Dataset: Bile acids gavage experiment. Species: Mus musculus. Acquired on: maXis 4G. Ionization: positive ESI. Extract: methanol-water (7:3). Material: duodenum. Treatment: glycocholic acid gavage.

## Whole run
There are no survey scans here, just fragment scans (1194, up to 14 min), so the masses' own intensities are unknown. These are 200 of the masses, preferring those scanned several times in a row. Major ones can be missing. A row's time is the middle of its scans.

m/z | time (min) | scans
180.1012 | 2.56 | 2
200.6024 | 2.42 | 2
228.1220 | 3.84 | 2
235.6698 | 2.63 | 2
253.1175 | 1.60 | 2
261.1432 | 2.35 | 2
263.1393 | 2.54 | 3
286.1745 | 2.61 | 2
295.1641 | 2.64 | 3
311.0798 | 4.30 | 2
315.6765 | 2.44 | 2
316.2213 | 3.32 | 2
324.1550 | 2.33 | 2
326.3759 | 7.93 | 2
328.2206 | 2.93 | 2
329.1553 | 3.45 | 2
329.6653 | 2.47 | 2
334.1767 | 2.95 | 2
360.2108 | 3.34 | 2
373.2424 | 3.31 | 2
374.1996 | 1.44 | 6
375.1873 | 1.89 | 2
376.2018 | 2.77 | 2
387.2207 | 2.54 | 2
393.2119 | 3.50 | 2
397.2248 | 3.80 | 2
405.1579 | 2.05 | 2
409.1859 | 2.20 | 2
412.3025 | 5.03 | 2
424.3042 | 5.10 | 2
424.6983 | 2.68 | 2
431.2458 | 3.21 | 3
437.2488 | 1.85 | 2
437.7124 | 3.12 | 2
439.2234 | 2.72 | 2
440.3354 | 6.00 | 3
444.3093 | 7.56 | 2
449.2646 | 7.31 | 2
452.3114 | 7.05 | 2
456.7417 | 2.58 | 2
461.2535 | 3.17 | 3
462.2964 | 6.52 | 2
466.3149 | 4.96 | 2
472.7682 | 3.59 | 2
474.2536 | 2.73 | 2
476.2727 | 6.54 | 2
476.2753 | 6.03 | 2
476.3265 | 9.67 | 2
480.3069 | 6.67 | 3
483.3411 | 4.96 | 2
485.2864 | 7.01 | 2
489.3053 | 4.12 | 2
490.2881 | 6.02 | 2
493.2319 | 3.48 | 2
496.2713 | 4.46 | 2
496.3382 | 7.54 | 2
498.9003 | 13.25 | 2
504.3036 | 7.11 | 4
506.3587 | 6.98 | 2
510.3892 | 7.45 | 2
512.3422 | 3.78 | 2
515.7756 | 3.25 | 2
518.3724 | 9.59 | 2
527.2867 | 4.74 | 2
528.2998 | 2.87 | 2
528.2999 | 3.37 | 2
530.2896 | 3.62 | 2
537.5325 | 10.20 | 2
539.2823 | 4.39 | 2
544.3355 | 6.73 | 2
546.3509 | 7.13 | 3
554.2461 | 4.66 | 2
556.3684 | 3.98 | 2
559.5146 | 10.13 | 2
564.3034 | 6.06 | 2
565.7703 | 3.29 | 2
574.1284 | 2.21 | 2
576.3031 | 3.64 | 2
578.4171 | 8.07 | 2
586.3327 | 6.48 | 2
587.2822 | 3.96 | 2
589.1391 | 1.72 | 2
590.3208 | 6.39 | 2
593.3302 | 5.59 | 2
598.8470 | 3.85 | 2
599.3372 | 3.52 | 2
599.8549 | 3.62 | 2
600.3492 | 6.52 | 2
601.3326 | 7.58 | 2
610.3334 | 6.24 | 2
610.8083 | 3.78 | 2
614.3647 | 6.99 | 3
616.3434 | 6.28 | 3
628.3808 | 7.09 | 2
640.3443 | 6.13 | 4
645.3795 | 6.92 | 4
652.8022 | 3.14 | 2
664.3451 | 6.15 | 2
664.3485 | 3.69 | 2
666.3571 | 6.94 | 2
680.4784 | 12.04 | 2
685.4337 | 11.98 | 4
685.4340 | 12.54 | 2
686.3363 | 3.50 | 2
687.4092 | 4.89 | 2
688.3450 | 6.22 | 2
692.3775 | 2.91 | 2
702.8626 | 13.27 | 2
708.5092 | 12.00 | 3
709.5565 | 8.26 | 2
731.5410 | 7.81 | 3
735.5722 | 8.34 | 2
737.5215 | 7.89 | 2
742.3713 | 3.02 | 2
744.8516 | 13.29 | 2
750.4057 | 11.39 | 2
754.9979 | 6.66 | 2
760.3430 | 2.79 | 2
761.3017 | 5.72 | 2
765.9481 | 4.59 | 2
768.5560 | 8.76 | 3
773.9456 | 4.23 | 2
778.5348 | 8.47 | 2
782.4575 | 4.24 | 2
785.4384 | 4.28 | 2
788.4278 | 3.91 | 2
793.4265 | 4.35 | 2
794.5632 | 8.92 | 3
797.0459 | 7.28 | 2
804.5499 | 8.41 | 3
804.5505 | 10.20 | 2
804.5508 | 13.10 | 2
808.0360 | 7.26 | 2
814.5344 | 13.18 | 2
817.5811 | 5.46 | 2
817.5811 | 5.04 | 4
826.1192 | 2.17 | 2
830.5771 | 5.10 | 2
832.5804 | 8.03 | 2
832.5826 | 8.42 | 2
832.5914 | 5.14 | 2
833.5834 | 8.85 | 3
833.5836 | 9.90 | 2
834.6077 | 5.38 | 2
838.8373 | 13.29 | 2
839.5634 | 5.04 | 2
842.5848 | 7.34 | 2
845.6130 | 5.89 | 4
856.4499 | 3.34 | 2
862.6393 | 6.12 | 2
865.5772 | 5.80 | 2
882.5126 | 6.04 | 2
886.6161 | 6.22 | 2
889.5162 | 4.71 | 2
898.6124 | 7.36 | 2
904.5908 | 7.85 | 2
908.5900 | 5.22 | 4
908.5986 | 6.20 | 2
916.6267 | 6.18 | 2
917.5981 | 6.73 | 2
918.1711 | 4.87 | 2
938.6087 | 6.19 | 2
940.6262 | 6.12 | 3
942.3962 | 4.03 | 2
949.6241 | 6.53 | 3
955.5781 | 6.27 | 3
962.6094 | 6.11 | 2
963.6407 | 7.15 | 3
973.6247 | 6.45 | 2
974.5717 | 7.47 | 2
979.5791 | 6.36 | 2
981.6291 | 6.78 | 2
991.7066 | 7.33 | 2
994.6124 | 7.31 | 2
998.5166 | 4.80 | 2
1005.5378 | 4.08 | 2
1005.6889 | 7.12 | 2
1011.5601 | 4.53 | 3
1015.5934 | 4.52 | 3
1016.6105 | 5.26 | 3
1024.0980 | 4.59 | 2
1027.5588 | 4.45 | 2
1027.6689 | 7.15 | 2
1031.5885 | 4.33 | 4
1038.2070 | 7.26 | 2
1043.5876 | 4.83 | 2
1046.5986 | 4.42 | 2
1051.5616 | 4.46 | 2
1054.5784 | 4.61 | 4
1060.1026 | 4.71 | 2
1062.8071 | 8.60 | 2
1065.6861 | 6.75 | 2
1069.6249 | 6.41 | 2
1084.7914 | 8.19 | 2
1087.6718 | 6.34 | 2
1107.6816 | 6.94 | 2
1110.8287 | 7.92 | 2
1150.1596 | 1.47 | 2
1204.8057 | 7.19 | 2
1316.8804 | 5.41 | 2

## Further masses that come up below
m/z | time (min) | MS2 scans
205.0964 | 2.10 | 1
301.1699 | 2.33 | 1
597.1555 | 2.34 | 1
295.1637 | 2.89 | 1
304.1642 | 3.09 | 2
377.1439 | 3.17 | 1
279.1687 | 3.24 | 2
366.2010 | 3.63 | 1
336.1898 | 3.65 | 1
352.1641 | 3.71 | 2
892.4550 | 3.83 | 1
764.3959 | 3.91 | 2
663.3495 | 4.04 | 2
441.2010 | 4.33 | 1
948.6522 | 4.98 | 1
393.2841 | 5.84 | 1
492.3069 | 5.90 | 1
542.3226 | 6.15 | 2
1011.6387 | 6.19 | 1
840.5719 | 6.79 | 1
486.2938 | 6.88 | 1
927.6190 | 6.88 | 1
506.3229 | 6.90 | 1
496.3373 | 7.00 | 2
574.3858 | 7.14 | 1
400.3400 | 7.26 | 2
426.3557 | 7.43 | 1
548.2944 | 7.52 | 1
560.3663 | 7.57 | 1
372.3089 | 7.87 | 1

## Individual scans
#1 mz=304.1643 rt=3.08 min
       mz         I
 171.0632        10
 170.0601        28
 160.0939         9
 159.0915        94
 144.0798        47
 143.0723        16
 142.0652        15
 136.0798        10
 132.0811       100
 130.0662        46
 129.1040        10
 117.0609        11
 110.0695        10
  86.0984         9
Tentatively tryptophylvaline, CC(C)C(NC(=O)C(N)Cc1c[nH]c2ccccc12)C(=O)O or a related isomer (C16H21N3O3, [M+H]+). Likely class: Carboxylic acids and derivatives.
Peaks: 132.0811 = C9H10N+ | 142.0652 = C10H8N+ | 143.0723 = C10H9N+• | 144.0798 = C10H10N+ | 159.0915 = C10H11N2+ | 170.0601 = C11H8NO+

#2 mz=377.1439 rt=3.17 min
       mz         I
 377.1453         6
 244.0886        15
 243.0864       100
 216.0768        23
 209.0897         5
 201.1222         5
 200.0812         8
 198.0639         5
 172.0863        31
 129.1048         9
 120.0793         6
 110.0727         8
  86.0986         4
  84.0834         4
Level 3: C17H20N4O6 | [M+H]+ | Riboflavin or isomer | Cc1cc2nc3c(=O)[nH]c(=O)nc-3n(CC(O)C(O)C(O)CO)c2cc1C. (Organoheterocyclic compounds > Pteridines and derivatives).
Peaks: 172.0863 = C10H10N3+ | 200.0812 = C11H10N3O+ | 216.0768 = C11H10N3O2+ | 377.1453 = C17H21N4O6+ precursor

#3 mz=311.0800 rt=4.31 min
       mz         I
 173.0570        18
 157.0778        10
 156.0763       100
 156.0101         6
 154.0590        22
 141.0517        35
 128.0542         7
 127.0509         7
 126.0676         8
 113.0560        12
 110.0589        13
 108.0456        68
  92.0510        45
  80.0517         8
[M+H]+ of C12H14N4O4S, probably Sulfadimethoxine, COc1cc(NS(=O)(=O)c2ccc(N)cc2)nc(OC)n1. Likely class: Benzene and substituted derivatives.
Peaks: 110.0589 = C4H6N4+• | 127.0509 = C5H7N2O2+ | 156.0763 = C6H10N3O2+ (*Nc1cc(OC)nc(OC)n1)
Chance of each structure for C12H14N4O4S [M+H]+: Sulfadimethoxine, COc1cc(NS(=O)(=O)c2ccc(N)cc2)nc(OC)n1 0.77 | Sulfadoxine, COc1ncnc(NS(=O)(=O)c2ccc(N)cc2)c1OC 0.08 | sulphamoprine, COc1cc(OC)nc(NS(=O)(=O)c2ccc(N)cc2)n1 0.07 | other 0.08

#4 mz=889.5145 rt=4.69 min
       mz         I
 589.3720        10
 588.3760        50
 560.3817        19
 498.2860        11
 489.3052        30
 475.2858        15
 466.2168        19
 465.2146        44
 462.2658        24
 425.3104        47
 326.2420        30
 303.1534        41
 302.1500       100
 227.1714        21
Tentatively CC(C)CC(N)C(=O)NC(CC(C)C)C(=O)NC(C(=O)NC(C(=O)NC(Cc1ccc(O)cc1)C(=O)N1CCCC1C(=O)NC(Cc1c[nH]c2ccccc12)C(=O)O)C(C)C)C(C)C or a related isomer (C47H68N8O9, [M+H]+). Likely class: Polypeptides.
Peaks: 227.1714 = C8H19N8+ | 302.1500 = C16H20N3O3+

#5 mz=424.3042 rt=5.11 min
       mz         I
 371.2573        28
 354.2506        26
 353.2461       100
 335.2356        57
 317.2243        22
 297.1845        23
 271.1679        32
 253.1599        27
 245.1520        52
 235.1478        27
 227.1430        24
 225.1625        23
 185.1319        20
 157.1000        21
Tentatively 7-Ketodeoxycholic acid, CC(CCC(=O)O)C1CCC2C3C(=O)CC4CC(O)CCC4(C)C3CC(O)C12C (C24H38O5, [M+NH4]+). Likely class: Steroids and steroid derivatives.
Peaks: 185.1319 = C14H17+ | 225.1625 = C17H21+ | 227.1430 = C16H19O+ | 335.2356 = C24H31O+ | 353.2461 = C24H33O2+ | 371.2573 = C24H35O3+ loss of 2 H2O + NH3
Chance of each structure for C24H38O5 [M+NH4]+: 7-Ketodeoxycholic acid, CC(CCC(=O)O)C1CCC2C3C(=O)CC4CC(O)CCC4(C)C3CC(O)C12C 0.65 | other 0.35

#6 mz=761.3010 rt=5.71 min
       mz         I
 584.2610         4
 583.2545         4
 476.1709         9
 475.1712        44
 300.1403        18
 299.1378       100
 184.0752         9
Tentatively Bilirubin glucuronide, C=CC1=C(C)C(=Cc2[nH]c(Cc3[nH]c(C=C4NC(=O)C(C)=C4C=C)c(C)c3CCC(=O)O)c(CCC(=O)OC3OC(C(=O)O)C(O)C(O)C3O)c2C)NC1=O or a related isomer (C39H44N4O12, [M+H]+). Likely class: Tetrapyrroles and derivatives.
Peaks: 184.0752 = C12H10NO+ | 299.1378 = C17H19N2O3+ | 475.1712 = C23H27N2O9+ | 476.1709 = C27H26NO7+
Chance of each structure for C39H44N4O12 [M+H]+: Bilirubin glucuronide, C=CC1=C(C)C(=Cc2[nH]c(Cc3[nH]c(C=C4NC(=O)C(C)=C4C=C)c(C)c3CCC(=O)O)c(CCC(=O)OC3OC(C(=O)O)C(O)C(O)C3O)c2C)NC1=O 0.23 | mono(glucosyluronic acid)bilirubin, C=CC1=C(C)C(=Cc2[nH]c(Cc3[nH]c(C=C4NC(=O)C(C)=C4C=C)c(C)c3CCC(=O)OC3OC(C(=O)O)C(O)C(O)C3O)c(CCC(=O)O)c2C)NC1=O 0.21 | C=CC1=C(C)C(=Cc2[nH]c(Cc3[nH]c(C=C4NC(=O)C(C)=C4C=C)c(C)c3CCC(=O)O)c(CCC(=O)OC3C(O)C(O)OC(C(=O)O)C3O)c2C)NC1=O 0.03 | C=CC1=C(C)C(=Cc2[nH]c(Cc3[nH]c(C=C4NC(=O)C(C)=C4C=C)c(C)c3CCC(=O)O)c(CCC(=O)OC3C(O)OC(C(=O)O)C(O)C3O)c2C)NC1=O 0.03 | other 0.50

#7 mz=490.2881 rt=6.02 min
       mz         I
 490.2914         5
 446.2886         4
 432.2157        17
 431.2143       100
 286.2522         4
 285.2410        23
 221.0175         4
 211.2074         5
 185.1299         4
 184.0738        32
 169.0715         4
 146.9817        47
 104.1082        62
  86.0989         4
Tentatively the lipid LPC 14:0 (C22H46NO7P, [M+Na]+).
Peaks: 146.9817 = C2H5NaO4P+ | 285.2410 = C17H33O3+ | 286.2522 = C20H32N+ | 431.2143 = C19H37NaO7P+ loss of C3H9N | 490.2914 = C22H46NNaO7P+ precursor

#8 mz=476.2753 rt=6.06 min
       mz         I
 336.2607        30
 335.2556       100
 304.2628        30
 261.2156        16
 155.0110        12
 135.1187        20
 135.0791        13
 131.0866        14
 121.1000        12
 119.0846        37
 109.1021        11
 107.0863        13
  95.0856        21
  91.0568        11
Fragments are those of a lysophosphatidylethanolamine. Mass fits LPE 18:3, C23H42NO7P, as [M+H]+.
Peaks: 95.0856 = C7H11+ | 107.0863 = C8H11+ | 109.1021 = C8H13+ | 119.0846 = C9H11+ | 155.0110 = C3H8O5P+ | 304.2628 = C20H34NO+

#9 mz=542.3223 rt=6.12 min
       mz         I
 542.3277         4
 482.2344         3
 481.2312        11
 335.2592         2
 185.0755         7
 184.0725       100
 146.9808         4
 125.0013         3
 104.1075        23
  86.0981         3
Probably LPC 20:5, C28H48NO7P, as [M+H]+.
Peaks: 104.1075 = C5H14NO+ | 184.0725 = C5H15NO4P+ | 542.3277 = C28H49NO7P+ precursor

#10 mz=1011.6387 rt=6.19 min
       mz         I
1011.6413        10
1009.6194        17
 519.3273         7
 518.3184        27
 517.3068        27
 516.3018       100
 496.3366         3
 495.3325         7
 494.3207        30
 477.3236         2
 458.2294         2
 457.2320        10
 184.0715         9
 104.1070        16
Tentatively the lipid LPC 17:2 (C25H48NO7P, [2M+H]+). Another ion of the same compound would help confirm this.
Peaks: 104.1070 = C5H14NO+ | 1011.6413 = C50H97N2O14P2+ precursor

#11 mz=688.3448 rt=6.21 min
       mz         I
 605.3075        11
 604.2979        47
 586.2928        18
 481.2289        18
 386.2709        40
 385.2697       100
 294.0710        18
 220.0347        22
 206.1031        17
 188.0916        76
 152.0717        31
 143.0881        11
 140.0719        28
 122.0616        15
Tentatively CCC=CCC=CCC=CCC=CCC=CCC=CCCC(=O)OC(CO)COP(=O)(O)OCCNCC1(O)OCC(O)C(O)C1O or a related isomer (C33H54NO12P, [M+H]+).
Peaks: 188.0916 = C8H14NO4+ | 206.1031 = C8H16NO5+ | 385.2697 = C18H42O6P+ | 586.2928 = C32H45NO7P+ | 604.2979 = C29H49O11P+• | 605.3075 = C29H50O11P+ loss of C4H5NO
Chance of each structure for C33H54NO12P [M+H]+: CCC=CCC=CCC=CCC=CCC=CCC=CCCC(=O)OC(CO)COP(=O)(O)OCCNCC1(O)OCC(O)C(O)C1O 0.37 | CCC=CCC=CCC=CCC=CCC=CCC=CCCC(=O)OCC(O)COP(=O)(O)OCCNCC1(O)OCC(O)C(O)C1O 0.33 | other 0.30

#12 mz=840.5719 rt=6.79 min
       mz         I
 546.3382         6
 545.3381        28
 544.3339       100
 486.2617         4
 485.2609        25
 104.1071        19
Tentatively the lipid PC 36:2;O2 (C44H84NO10P, [M+Na]+). Another ion of the same compound would help confirm this.
Peaks: 104.1071 = C5H14NO+

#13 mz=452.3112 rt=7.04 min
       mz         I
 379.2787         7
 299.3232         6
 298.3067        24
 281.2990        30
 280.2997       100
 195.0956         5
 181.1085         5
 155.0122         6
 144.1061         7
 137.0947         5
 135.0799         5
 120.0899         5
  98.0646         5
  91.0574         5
Tentatively the lipid LPE O-17:1 (C22H46NO6P, [M+H]+). A better scan would help confirm this.
Peaks: 135.0799 = C9H11O+ | 280.2997 = C19H38N+

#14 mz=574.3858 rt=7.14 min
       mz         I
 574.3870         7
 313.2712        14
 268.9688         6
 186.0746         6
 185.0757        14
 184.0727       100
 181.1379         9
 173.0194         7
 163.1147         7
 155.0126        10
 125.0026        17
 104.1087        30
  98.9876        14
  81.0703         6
Probably LPC 22:3, C30H56NO7P, as [M+H]+.
Peaks: 81.0703 = C6H9+ | 184.0727 = C5H15NO4P+ | 574.3870 = C30H57NO7P+ precursor

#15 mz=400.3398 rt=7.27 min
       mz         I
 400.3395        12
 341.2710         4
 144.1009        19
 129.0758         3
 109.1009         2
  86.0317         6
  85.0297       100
Level 3: CAR 16:0 | C23H45NO4 | [M+H]+.
Peaks: 144.1009 = C7H14NO2+ | 400.3395 = C23H46NO4+ precursor

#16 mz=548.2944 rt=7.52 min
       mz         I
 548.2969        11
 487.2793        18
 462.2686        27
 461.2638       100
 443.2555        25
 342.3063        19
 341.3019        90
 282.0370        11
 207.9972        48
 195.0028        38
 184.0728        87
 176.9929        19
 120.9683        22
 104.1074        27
Tentatively the lipid LPS 18:0 (C24H48NO9P, [M+Na]+).
Peaks: 104.1074 = C5H14NO+ | 120.9683 = C2H2O4P+ | 176.9929 = C3H7NaO5P+ | 195.0028 = C3H9NaO6P+ | 207.9972 = C3H8NNaO6P+ | 443.2555 = C23H40O6P+ | 487.2793 = C23H45NaO7P+ loss of CH3NO2 | 548.2969 = C24H48NNaO9P+ precursor

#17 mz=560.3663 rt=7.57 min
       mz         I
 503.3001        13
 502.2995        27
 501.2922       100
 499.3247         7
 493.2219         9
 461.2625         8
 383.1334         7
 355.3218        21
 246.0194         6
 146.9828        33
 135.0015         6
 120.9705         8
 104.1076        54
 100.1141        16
Tentatively the lipid LPC 19:0 (C27H56NO7P, [M+Na]+).
Peaks: 104.1076 = C5H14NO+ | 355.3218 = C22H43O3+ | 461.2625 = C21H43NaO7P+ loss of C6H13N | 501.2922 = C24H47NaO7P+ loss of C3H9N

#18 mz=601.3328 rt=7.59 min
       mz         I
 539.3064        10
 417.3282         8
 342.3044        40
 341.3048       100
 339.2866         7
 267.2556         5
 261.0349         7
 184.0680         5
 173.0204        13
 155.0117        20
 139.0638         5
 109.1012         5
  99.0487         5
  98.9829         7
Probably LPI 18:0, C27H53O12P, as [M+H]+. A better scan would help confirm this.
Peaks: 109.1012 = C8H13+ | 173.0204 = C3H10O6P+ | 341.3048 = C21H41O3+

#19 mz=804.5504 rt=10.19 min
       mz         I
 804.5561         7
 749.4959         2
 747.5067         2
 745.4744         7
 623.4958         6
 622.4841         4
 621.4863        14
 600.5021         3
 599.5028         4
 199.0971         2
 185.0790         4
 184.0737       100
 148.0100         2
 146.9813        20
Lipid PC 38:7 (C46H78NO8P, [M+H]+); chains and positions are not fixed.
Peaks: 184.0737 = C5H15NO4P+ | 804.5561 = C46H79NO8P+ precursor

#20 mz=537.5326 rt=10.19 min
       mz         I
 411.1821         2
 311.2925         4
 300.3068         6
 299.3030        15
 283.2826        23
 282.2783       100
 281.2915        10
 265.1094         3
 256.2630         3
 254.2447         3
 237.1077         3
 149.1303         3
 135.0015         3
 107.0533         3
Tentatively N-[2-(hexadecanoylamino)ethyl]hexadecanamide, CCCCCCCCCCCCCCCC(=O)NCCNC(=O)CCCCCCCCCCCCCCC or a related isomer (C34H68N2O2, [M+H]+). Likely class: Fatty Acyls. A better scan would help confirm this.
Peaks: 282.2783 = C18H36NO+

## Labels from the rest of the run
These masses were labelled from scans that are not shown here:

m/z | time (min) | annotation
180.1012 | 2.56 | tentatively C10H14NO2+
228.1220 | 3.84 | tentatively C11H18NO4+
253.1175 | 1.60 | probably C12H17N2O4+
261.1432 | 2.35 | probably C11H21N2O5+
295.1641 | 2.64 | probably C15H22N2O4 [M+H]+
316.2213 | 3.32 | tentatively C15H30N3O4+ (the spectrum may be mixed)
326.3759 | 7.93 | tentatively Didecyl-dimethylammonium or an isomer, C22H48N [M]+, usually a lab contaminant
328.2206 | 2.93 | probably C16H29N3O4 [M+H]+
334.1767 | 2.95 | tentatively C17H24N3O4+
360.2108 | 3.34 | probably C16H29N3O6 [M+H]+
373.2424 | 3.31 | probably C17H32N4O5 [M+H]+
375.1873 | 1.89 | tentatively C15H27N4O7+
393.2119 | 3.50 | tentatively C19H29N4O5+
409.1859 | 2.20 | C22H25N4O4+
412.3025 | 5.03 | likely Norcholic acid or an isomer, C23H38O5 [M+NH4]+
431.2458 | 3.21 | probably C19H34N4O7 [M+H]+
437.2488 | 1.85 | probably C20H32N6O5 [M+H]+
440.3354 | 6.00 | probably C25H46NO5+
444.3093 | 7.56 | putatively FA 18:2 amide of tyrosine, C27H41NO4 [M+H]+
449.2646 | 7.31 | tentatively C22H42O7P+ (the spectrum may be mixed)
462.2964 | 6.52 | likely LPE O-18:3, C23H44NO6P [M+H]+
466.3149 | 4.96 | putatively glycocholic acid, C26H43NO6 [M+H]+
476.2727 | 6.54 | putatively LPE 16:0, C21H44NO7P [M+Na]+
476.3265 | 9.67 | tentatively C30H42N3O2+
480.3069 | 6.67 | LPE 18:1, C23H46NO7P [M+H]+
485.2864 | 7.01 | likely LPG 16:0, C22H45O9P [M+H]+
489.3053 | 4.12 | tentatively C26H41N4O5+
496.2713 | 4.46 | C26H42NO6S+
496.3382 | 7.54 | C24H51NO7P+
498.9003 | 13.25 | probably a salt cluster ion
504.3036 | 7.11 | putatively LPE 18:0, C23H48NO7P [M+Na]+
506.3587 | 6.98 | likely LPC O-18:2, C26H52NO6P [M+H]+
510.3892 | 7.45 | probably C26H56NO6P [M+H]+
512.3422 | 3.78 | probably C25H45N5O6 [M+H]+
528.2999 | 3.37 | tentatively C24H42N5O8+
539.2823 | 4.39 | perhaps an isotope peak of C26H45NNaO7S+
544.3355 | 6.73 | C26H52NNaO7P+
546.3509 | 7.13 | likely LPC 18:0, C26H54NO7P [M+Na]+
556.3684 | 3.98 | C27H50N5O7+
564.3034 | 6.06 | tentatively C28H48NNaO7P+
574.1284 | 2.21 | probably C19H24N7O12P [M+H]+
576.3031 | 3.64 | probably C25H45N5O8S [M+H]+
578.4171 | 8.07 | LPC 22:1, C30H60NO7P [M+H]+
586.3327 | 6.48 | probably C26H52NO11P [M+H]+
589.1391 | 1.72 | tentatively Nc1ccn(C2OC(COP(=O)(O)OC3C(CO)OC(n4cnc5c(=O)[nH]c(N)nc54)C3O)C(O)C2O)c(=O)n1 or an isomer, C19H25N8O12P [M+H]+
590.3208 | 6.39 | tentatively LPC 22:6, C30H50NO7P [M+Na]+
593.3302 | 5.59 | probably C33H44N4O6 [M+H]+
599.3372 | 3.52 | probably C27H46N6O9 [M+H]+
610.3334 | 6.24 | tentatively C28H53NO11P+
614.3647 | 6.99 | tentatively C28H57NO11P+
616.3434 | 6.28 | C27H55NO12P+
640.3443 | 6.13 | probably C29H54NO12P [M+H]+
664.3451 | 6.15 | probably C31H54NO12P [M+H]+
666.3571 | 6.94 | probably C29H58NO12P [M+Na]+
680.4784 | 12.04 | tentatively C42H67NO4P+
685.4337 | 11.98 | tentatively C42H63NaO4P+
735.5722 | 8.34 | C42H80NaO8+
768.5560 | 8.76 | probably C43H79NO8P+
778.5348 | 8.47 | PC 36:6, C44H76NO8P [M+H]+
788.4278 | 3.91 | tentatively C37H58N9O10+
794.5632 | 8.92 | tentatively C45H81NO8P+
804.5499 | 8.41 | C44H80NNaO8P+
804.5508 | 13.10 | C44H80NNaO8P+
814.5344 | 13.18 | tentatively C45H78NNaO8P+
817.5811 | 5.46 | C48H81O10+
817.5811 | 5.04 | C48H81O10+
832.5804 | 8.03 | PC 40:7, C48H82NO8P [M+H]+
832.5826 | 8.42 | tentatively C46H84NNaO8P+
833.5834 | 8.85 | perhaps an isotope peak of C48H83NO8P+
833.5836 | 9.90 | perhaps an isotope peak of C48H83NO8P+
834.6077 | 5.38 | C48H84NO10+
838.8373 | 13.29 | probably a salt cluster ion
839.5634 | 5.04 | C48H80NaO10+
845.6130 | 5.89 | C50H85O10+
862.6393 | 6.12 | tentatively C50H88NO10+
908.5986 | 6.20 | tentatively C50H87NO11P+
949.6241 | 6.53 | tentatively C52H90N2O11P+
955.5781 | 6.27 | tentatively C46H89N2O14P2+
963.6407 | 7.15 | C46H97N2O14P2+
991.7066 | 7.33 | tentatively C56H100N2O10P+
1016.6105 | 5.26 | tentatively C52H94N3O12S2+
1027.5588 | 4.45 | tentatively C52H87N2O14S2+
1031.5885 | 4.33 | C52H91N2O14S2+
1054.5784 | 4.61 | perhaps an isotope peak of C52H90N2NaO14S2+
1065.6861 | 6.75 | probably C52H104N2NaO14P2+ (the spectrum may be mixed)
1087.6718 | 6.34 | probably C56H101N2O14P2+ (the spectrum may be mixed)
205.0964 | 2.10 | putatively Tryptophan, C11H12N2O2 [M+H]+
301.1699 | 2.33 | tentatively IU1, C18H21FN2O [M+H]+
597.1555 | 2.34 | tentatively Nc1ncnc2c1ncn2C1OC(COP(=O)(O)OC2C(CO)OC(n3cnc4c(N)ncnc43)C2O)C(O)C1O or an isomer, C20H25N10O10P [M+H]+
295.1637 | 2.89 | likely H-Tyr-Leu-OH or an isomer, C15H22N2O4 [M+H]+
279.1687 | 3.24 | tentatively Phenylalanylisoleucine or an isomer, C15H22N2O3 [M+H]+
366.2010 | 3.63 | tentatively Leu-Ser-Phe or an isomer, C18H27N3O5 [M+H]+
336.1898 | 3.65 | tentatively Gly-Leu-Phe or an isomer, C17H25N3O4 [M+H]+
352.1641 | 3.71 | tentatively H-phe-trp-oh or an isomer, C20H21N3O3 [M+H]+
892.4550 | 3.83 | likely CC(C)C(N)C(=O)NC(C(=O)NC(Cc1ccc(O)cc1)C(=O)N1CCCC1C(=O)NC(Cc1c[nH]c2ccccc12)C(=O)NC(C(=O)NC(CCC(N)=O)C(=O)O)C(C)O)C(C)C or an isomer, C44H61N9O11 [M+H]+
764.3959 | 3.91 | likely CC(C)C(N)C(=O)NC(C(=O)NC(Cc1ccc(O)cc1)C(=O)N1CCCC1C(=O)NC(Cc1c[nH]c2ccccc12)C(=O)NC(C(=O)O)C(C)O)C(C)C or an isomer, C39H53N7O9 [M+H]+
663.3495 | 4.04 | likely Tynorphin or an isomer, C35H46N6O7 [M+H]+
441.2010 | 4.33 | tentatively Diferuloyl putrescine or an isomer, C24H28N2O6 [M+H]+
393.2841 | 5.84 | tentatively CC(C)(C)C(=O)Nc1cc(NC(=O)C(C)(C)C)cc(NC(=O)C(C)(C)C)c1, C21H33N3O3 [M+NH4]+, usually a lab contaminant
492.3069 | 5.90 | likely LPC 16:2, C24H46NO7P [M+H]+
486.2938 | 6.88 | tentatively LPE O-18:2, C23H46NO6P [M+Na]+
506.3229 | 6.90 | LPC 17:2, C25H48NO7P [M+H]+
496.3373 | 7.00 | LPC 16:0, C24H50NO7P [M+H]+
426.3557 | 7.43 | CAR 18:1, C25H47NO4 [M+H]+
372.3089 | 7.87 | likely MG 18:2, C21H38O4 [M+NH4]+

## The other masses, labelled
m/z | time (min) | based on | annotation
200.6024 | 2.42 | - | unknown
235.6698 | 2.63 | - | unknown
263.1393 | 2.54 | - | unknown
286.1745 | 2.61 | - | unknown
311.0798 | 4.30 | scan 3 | likely Sulfadimethoxine, C12H14N4O4S [M+H]+, often an added standard
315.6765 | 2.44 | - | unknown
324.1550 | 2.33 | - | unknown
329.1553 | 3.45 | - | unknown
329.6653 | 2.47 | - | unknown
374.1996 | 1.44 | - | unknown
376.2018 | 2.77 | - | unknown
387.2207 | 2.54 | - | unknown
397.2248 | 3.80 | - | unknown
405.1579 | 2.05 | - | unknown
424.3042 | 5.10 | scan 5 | tentatively 7-Ketodeoxycholic acid, C24H38O5 [M+NH4]+
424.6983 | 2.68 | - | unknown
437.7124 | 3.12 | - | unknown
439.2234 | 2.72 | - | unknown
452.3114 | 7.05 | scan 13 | tentatively LPE O-17:1, C22H46NO6P [M+H]+
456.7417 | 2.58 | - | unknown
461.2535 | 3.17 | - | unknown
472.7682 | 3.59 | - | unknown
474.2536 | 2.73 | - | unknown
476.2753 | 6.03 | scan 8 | LPE 18:3, C23H42NO7P [M+H]+
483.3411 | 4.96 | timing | probably [M+NH4]+ of the molecule that gives 466.3149 (putatively glycocholic acid)
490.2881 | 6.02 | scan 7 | tentatively LPC 14:0, C22H46NO7P [M+Na]+
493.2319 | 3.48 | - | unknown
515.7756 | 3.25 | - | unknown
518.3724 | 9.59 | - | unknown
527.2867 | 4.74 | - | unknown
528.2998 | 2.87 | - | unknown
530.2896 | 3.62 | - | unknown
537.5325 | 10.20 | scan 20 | tentatively N-[2-(hexadecanoylamino)ethyl]hexadecanamide or an isomer, C34H68N2O2 [M+H]+, usually a lab contaminant
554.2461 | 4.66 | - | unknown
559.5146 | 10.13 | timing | probably [M+Na]+ of the molecule that gives 537.5325 (tentatively N-[2-(hexadecanoylamino)ethyl]hexadecanamide or an isomer), usually a lab contaminant
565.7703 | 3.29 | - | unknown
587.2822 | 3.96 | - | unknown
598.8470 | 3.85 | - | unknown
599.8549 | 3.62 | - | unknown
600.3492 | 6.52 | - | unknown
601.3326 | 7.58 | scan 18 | likely LPI 18:0, C27H53O12P [M+H]+
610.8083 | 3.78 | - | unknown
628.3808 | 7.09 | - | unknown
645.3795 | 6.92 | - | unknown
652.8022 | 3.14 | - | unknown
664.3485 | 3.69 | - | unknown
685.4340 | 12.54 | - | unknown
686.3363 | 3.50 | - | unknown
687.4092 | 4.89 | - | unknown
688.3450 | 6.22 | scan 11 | tentatively CCC=CCC=CCC=CCC=CCC=CCC=CCCC(=O)OC(CO)COP(=O)(O)OCCNCC1(O)OCC(O)C(O)C1O or an isomer, C33H54NO12P [M+H]+
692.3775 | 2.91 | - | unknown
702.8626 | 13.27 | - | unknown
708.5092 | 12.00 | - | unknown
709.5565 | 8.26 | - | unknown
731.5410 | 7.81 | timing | probably [2M+Na]+ of the molecule that gives 372.3089 (likely MG 18:2)
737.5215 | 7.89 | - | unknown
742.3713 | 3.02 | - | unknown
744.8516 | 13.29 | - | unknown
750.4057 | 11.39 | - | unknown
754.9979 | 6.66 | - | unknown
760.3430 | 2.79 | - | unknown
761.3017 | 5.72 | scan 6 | tentatively Bilirubin glucuronide or an isomer, C39H44N4O12 [M+H]+
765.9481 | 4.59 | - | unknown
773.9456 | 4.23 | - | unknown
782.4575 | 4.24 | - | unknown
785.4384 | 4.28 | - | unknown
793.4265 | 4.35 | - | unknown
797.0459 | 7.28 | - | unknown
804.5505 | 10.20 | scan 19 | PC 38:7, C46H78NO8P [M+H]+
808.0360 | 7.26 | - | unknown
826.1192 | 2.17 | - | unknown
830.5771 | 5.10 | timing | probably [2M+NH4]+ of the molecule that gives 424.3042 (tentatively 7-Ketodeoxycholic acid)
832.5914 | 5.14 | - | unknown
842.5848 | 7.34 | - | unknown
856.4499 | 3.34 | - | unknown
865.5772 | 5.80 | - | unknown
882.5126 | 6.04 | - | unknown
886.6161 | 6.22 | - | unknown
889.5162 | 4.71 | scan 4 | tentatively CC(C)CC(N)C(=O)NC(CC(C)C)C(=O)NC(C(=O)NC(C(=O)NC(Cc1ccc(O)cc1)C(=O)N1CCCC1C(=O)NC(Cc1c[nH]c2ccccc12)C(=O)O)C(C)C)C(C)C or an isomer, C47H68N8O9 [M+H]+
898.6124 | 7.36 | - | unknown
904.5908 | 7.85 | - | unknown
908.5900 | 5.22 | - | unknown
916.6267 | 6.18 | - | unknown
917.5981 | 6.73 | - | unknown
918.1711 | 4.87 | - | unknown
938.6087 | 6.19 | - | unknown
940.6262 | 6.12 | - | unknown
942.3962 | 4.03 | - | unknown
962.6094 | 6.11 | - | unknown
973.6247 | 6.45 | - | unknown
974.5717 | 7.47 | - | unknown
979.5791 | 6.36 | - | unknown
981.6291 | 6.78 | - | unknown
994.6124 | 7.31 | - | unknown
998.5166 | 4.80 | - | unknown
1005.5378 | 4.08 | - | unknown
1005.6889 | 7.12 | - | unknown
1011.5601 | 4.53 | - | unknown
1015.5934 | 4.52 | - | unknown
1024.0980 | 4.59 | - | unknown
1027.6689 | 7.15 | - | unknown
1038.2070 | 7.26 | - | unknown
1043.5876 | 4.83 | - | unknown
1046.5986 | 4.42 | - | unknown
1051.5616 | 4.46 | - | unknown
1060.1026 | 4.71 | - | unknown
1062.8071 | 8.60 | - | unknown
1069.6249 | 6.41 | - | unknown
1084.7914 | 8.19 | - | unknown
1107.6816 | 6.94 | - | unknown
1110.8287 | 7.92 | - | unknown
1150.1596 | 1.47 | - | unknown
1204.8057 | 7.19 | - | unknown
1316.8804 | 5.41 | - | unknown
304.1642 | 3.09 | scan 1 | tentatively tryptophylvaline or an isomer, C16H21N3O3 [M+H]+
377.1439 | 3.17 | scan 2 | tentatively Riboflavin or an isomer, C17H20N4O6 [M+H]+
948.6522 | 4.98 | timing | probably [2M+NH4]+ of the molecule that gives 466.3149 (putatively glycocholic acid)
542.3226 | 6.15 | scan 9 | likely LPC 20:5, C28H48NO7P [M+H]+
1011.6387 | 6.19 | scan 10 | tentatively LPC 17:2, C25H48NO7P [2M+H]+
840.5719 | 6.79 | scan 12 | tentatively PC 36:2;O2, C44H84NO10P [M+Na]+
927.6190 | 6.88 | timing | probably [2M+H]+ of the molecule that gives 486.2938 (tentatively LPE O-18:2)
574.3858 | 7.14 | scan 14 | likely LPC 22:3, C30H56NO7P [M+H]+
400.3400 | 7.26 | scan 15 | CAR 16:0, C23H45NO4 [M+H]+
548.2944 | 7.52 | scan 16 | tentatively LPS 18:0, C24H48NO9P [M+Na]+
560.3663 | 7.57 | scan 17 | tentatively LPC 19:0, C27H56NO7P [M+Na]+

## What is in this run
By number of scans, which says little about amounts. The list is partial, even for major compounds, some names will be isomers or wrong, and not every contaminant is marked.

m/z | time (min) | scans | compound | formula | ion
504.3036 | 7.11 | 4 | putatively LPE 18:0 | C23H48NO7P | [M+Na]+
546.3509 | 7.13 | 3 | likely LPC 18:0 | C26H54NO7P | [M+Na]+
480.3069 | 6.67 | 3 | LPE 18:1 | C23H46NO7P | [M+H]+
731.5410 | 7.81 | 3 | likely MG 18:2 | C21H38O4 | probably [2M+Na]+
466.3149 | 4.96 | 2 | putatively glycocholic acid | C26H43NO6 | [M+H]+
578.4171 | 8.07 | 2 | LPC 22:1 | C30H60NO7P | [M+H]+
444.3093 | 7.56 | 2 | putatively FA 18:2 amide of tyrosine | C27H41NO4 | [M+H]+
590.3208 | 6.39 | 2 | tentatively LPC 22:6 | C30H50NO7P | [M+Na]+
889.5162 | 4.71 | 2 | tentatively CC(C)CC(N)C(=O)NC(CC(C)C)C(=O)NC(C(=O)NC(C(=O)NC(Cc1ccc(O)cc1)C(=O)N1CCCC1C(=O)NC(Cc1c[nH]c2ccccc12)C(=O)O)C(C)C)C(C)C or an isomer | C47H68N8O9 | [M+H]+
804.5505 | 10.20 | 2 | PC 38:7 | C46H78NO8P | [M+H]+
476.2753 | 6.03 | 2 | LPE 18:3 | C23H42NO7P | [M+H]+
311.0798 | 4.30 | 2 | likely Sulfadimethoxine, often an added standard | C12H14N4O4S | [M+H]+
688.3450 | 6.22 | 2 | tentatively CCC=CCC=CCC=CCC=CCC=CCC=CCCC(=O)OC(CO)COP(=O)(O)OCCNCC1(O)OCC(O)C(O)C1O or an isomer | C33H54NO12P | [M+H]+
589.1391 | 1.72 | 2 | tentatively Nc1ccn(C2OC(COP(=O)(O)OC3C(CO)OC(n4cnc5c(=O)[nH]c(N)nc54)C3O)C(O)C2O)c(=O)n1 or an isomer | C19H25N8O12P | [M+H]+
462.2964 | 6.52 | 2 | likely LPE O-18:3 | C23H44NO6P | [M+H]+
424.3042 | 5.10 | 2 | tentatively 7-Ketodeoxycholic acid | C24H38O5 | [M+NH4]+
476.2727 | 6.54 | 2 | putatively LPE 16:0 | C21H44NO7P | [M+Na]+
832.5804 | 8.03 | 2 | PC 40:7 | C48H82NO8P | [M+H]+
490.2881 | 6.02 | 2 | tentatively LPC 14:0 | C22H46NO7P | [M+Na]+
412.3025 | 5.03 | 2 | likely Norcholic acid or an isomer | C23H38O5 | [M+NH4]+
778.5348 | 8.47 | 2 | PC 36:6 | C44H76NO8P | [M+H]+
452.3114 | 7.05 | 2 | tentatively LPE O-17:1 | C22H46NO6P | [M+H]+
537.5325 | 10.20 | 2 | tentatively N-[2-(hexadecanoylamino)ethyl]hexadecanamide or an isomer, usually a lab contaminant | C34H68N2O2 | [M+H]+
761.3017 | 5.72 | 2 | tentatively Bilirubin glucuronide or an isomer | C39H44N4O12 | [M+H]+
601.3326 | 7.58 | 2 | likely LPI 18:0 | C27H53O12P | [M+H]+
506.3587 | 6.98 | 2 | likely LPC O-18:2 | C26H52NO6P | [M+H]+
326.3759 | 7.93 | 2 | tentatively Didecyl-dimethylammonium or an isomer, usually a lab contaminant | C22H48N | [M]+
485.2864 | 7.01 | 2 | likely LPG 16:0 | C22H45O9P | [M+H]+
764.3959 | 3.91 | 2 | likely CC(C)C(N)C(=O)NC(C(=O)NC(Cc1ccc(O)cc1)C(=O)N1CCCC1C(=O)NC(Cc1c[nH]c2ccccc12)C(=O)NC(C(=O)O)C(C)O)C(C)C or an isomer | C39H53N7O9 | [M+H]+
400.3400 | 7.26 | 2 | CAR 16:0 | C23H45NO4 | [M+H]+
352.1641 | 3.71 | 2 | tentatively H-phe-trp-oh or an isomer | C20H21N3O3 | [M+H]+
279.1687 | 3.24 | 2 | tentatively Phenylalanylisoleucine or an isomer | C15H22N2O3 | [M+H]+
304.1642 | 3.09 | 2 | tentatively tryptophylvaline or an isomer | C16H21N3O3 | [M+H]+
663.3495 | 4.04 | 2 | likely Tynorphin or an isomer | C35H46N6O7 | [M+H]+
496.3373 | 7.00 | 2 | LPC 16:0 | C24H50NO7P | [M+H]+
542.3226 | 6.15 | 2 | likely LPC 20:5 | C28H48NO7P | [M+H]+
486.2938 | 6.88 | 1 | tentatively LPE O-18:2 | C23H46NO6P | [M+Na]+
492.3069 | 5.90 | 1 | likely LPC 16:2 | C24H46NO7P | [M+H]+
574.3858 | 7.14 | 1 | likely LPC 22:3 | C30H56NO7P | [M+H]+
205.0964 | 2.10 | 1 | putatively Tryptophan | C11H12N2O2 | [M+H]+
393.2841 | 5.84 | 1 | tentatively CC(C)(C)C(=O)Nc1cc(NC(=O)C(C)(C)C)cc(NC(=O)C(C)(C)C)c1, usually a lab contaminant | C21H33N3O3 | [M+NH4]+
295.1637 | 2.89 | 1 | likely H-Tyr-Leu-OH or an isomer | C15H22N2O4 | [M+H]+
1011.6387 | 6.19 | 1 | tentatively LPC 17:2 | C25H48NO7P | [2M+H]+
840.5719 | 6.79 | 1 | tentatively PC 36:2;O2 | C44H84NO10P | [M+Na]+
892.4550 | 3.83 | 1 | likely CC(C)C(N)C(=O)NC(C(=O)NC(Cc1ccc(O)cc1)C(=O)N1CCCC1C(=O)NC(Cc1c[nH]c2ccccc12)C(=O)NC(C(=O)NC(CCC(N)=O)C(=O)O)C(C)O)C(C)C or an isomer | C44H61N9O11 | [M+H]+
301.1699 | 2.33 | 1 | tentatively IU1 | C18H21FN2O | [M+H]+
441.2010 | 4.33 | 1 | tentatively Diferuloyl putrescine or an isomer | C24H28N2O6 | [M+H]+
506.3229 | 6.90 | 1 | LPC 17:2 | C25H48NO7P | [M+H]+
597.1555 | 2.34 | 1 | tentatively Nc1ncnc2c1ncn2C1OC(COP(=O)(O)OC2C(CO)OC(n3cnc4c(N)ncnc43)C2O)C(O)C1O or an isomer | C20H25N10O10P | [M+H]+
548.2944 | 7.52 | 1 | tentatively LPS 18:0 | C24H48NO9P | [M+Na]+
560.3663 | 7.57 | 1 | tentatively LPC 19:0 | C27H56NO7P | [M+Na]+
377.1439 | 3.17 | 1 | tentatively Riboflavin or an isomer | C17H20N4O6 | [M+H]+
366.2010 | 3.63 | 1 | tentatively Leu-Ser-Phe or an isomer | C18H27N3O5 | [M+H]+
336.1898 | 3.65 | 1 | tentatively Gly-Leu-Phe or an isomer | C17H25N3O4 | [M+H]+
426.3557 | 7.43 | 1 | CAR 18:1 | C25H47NO4 | [M+H]+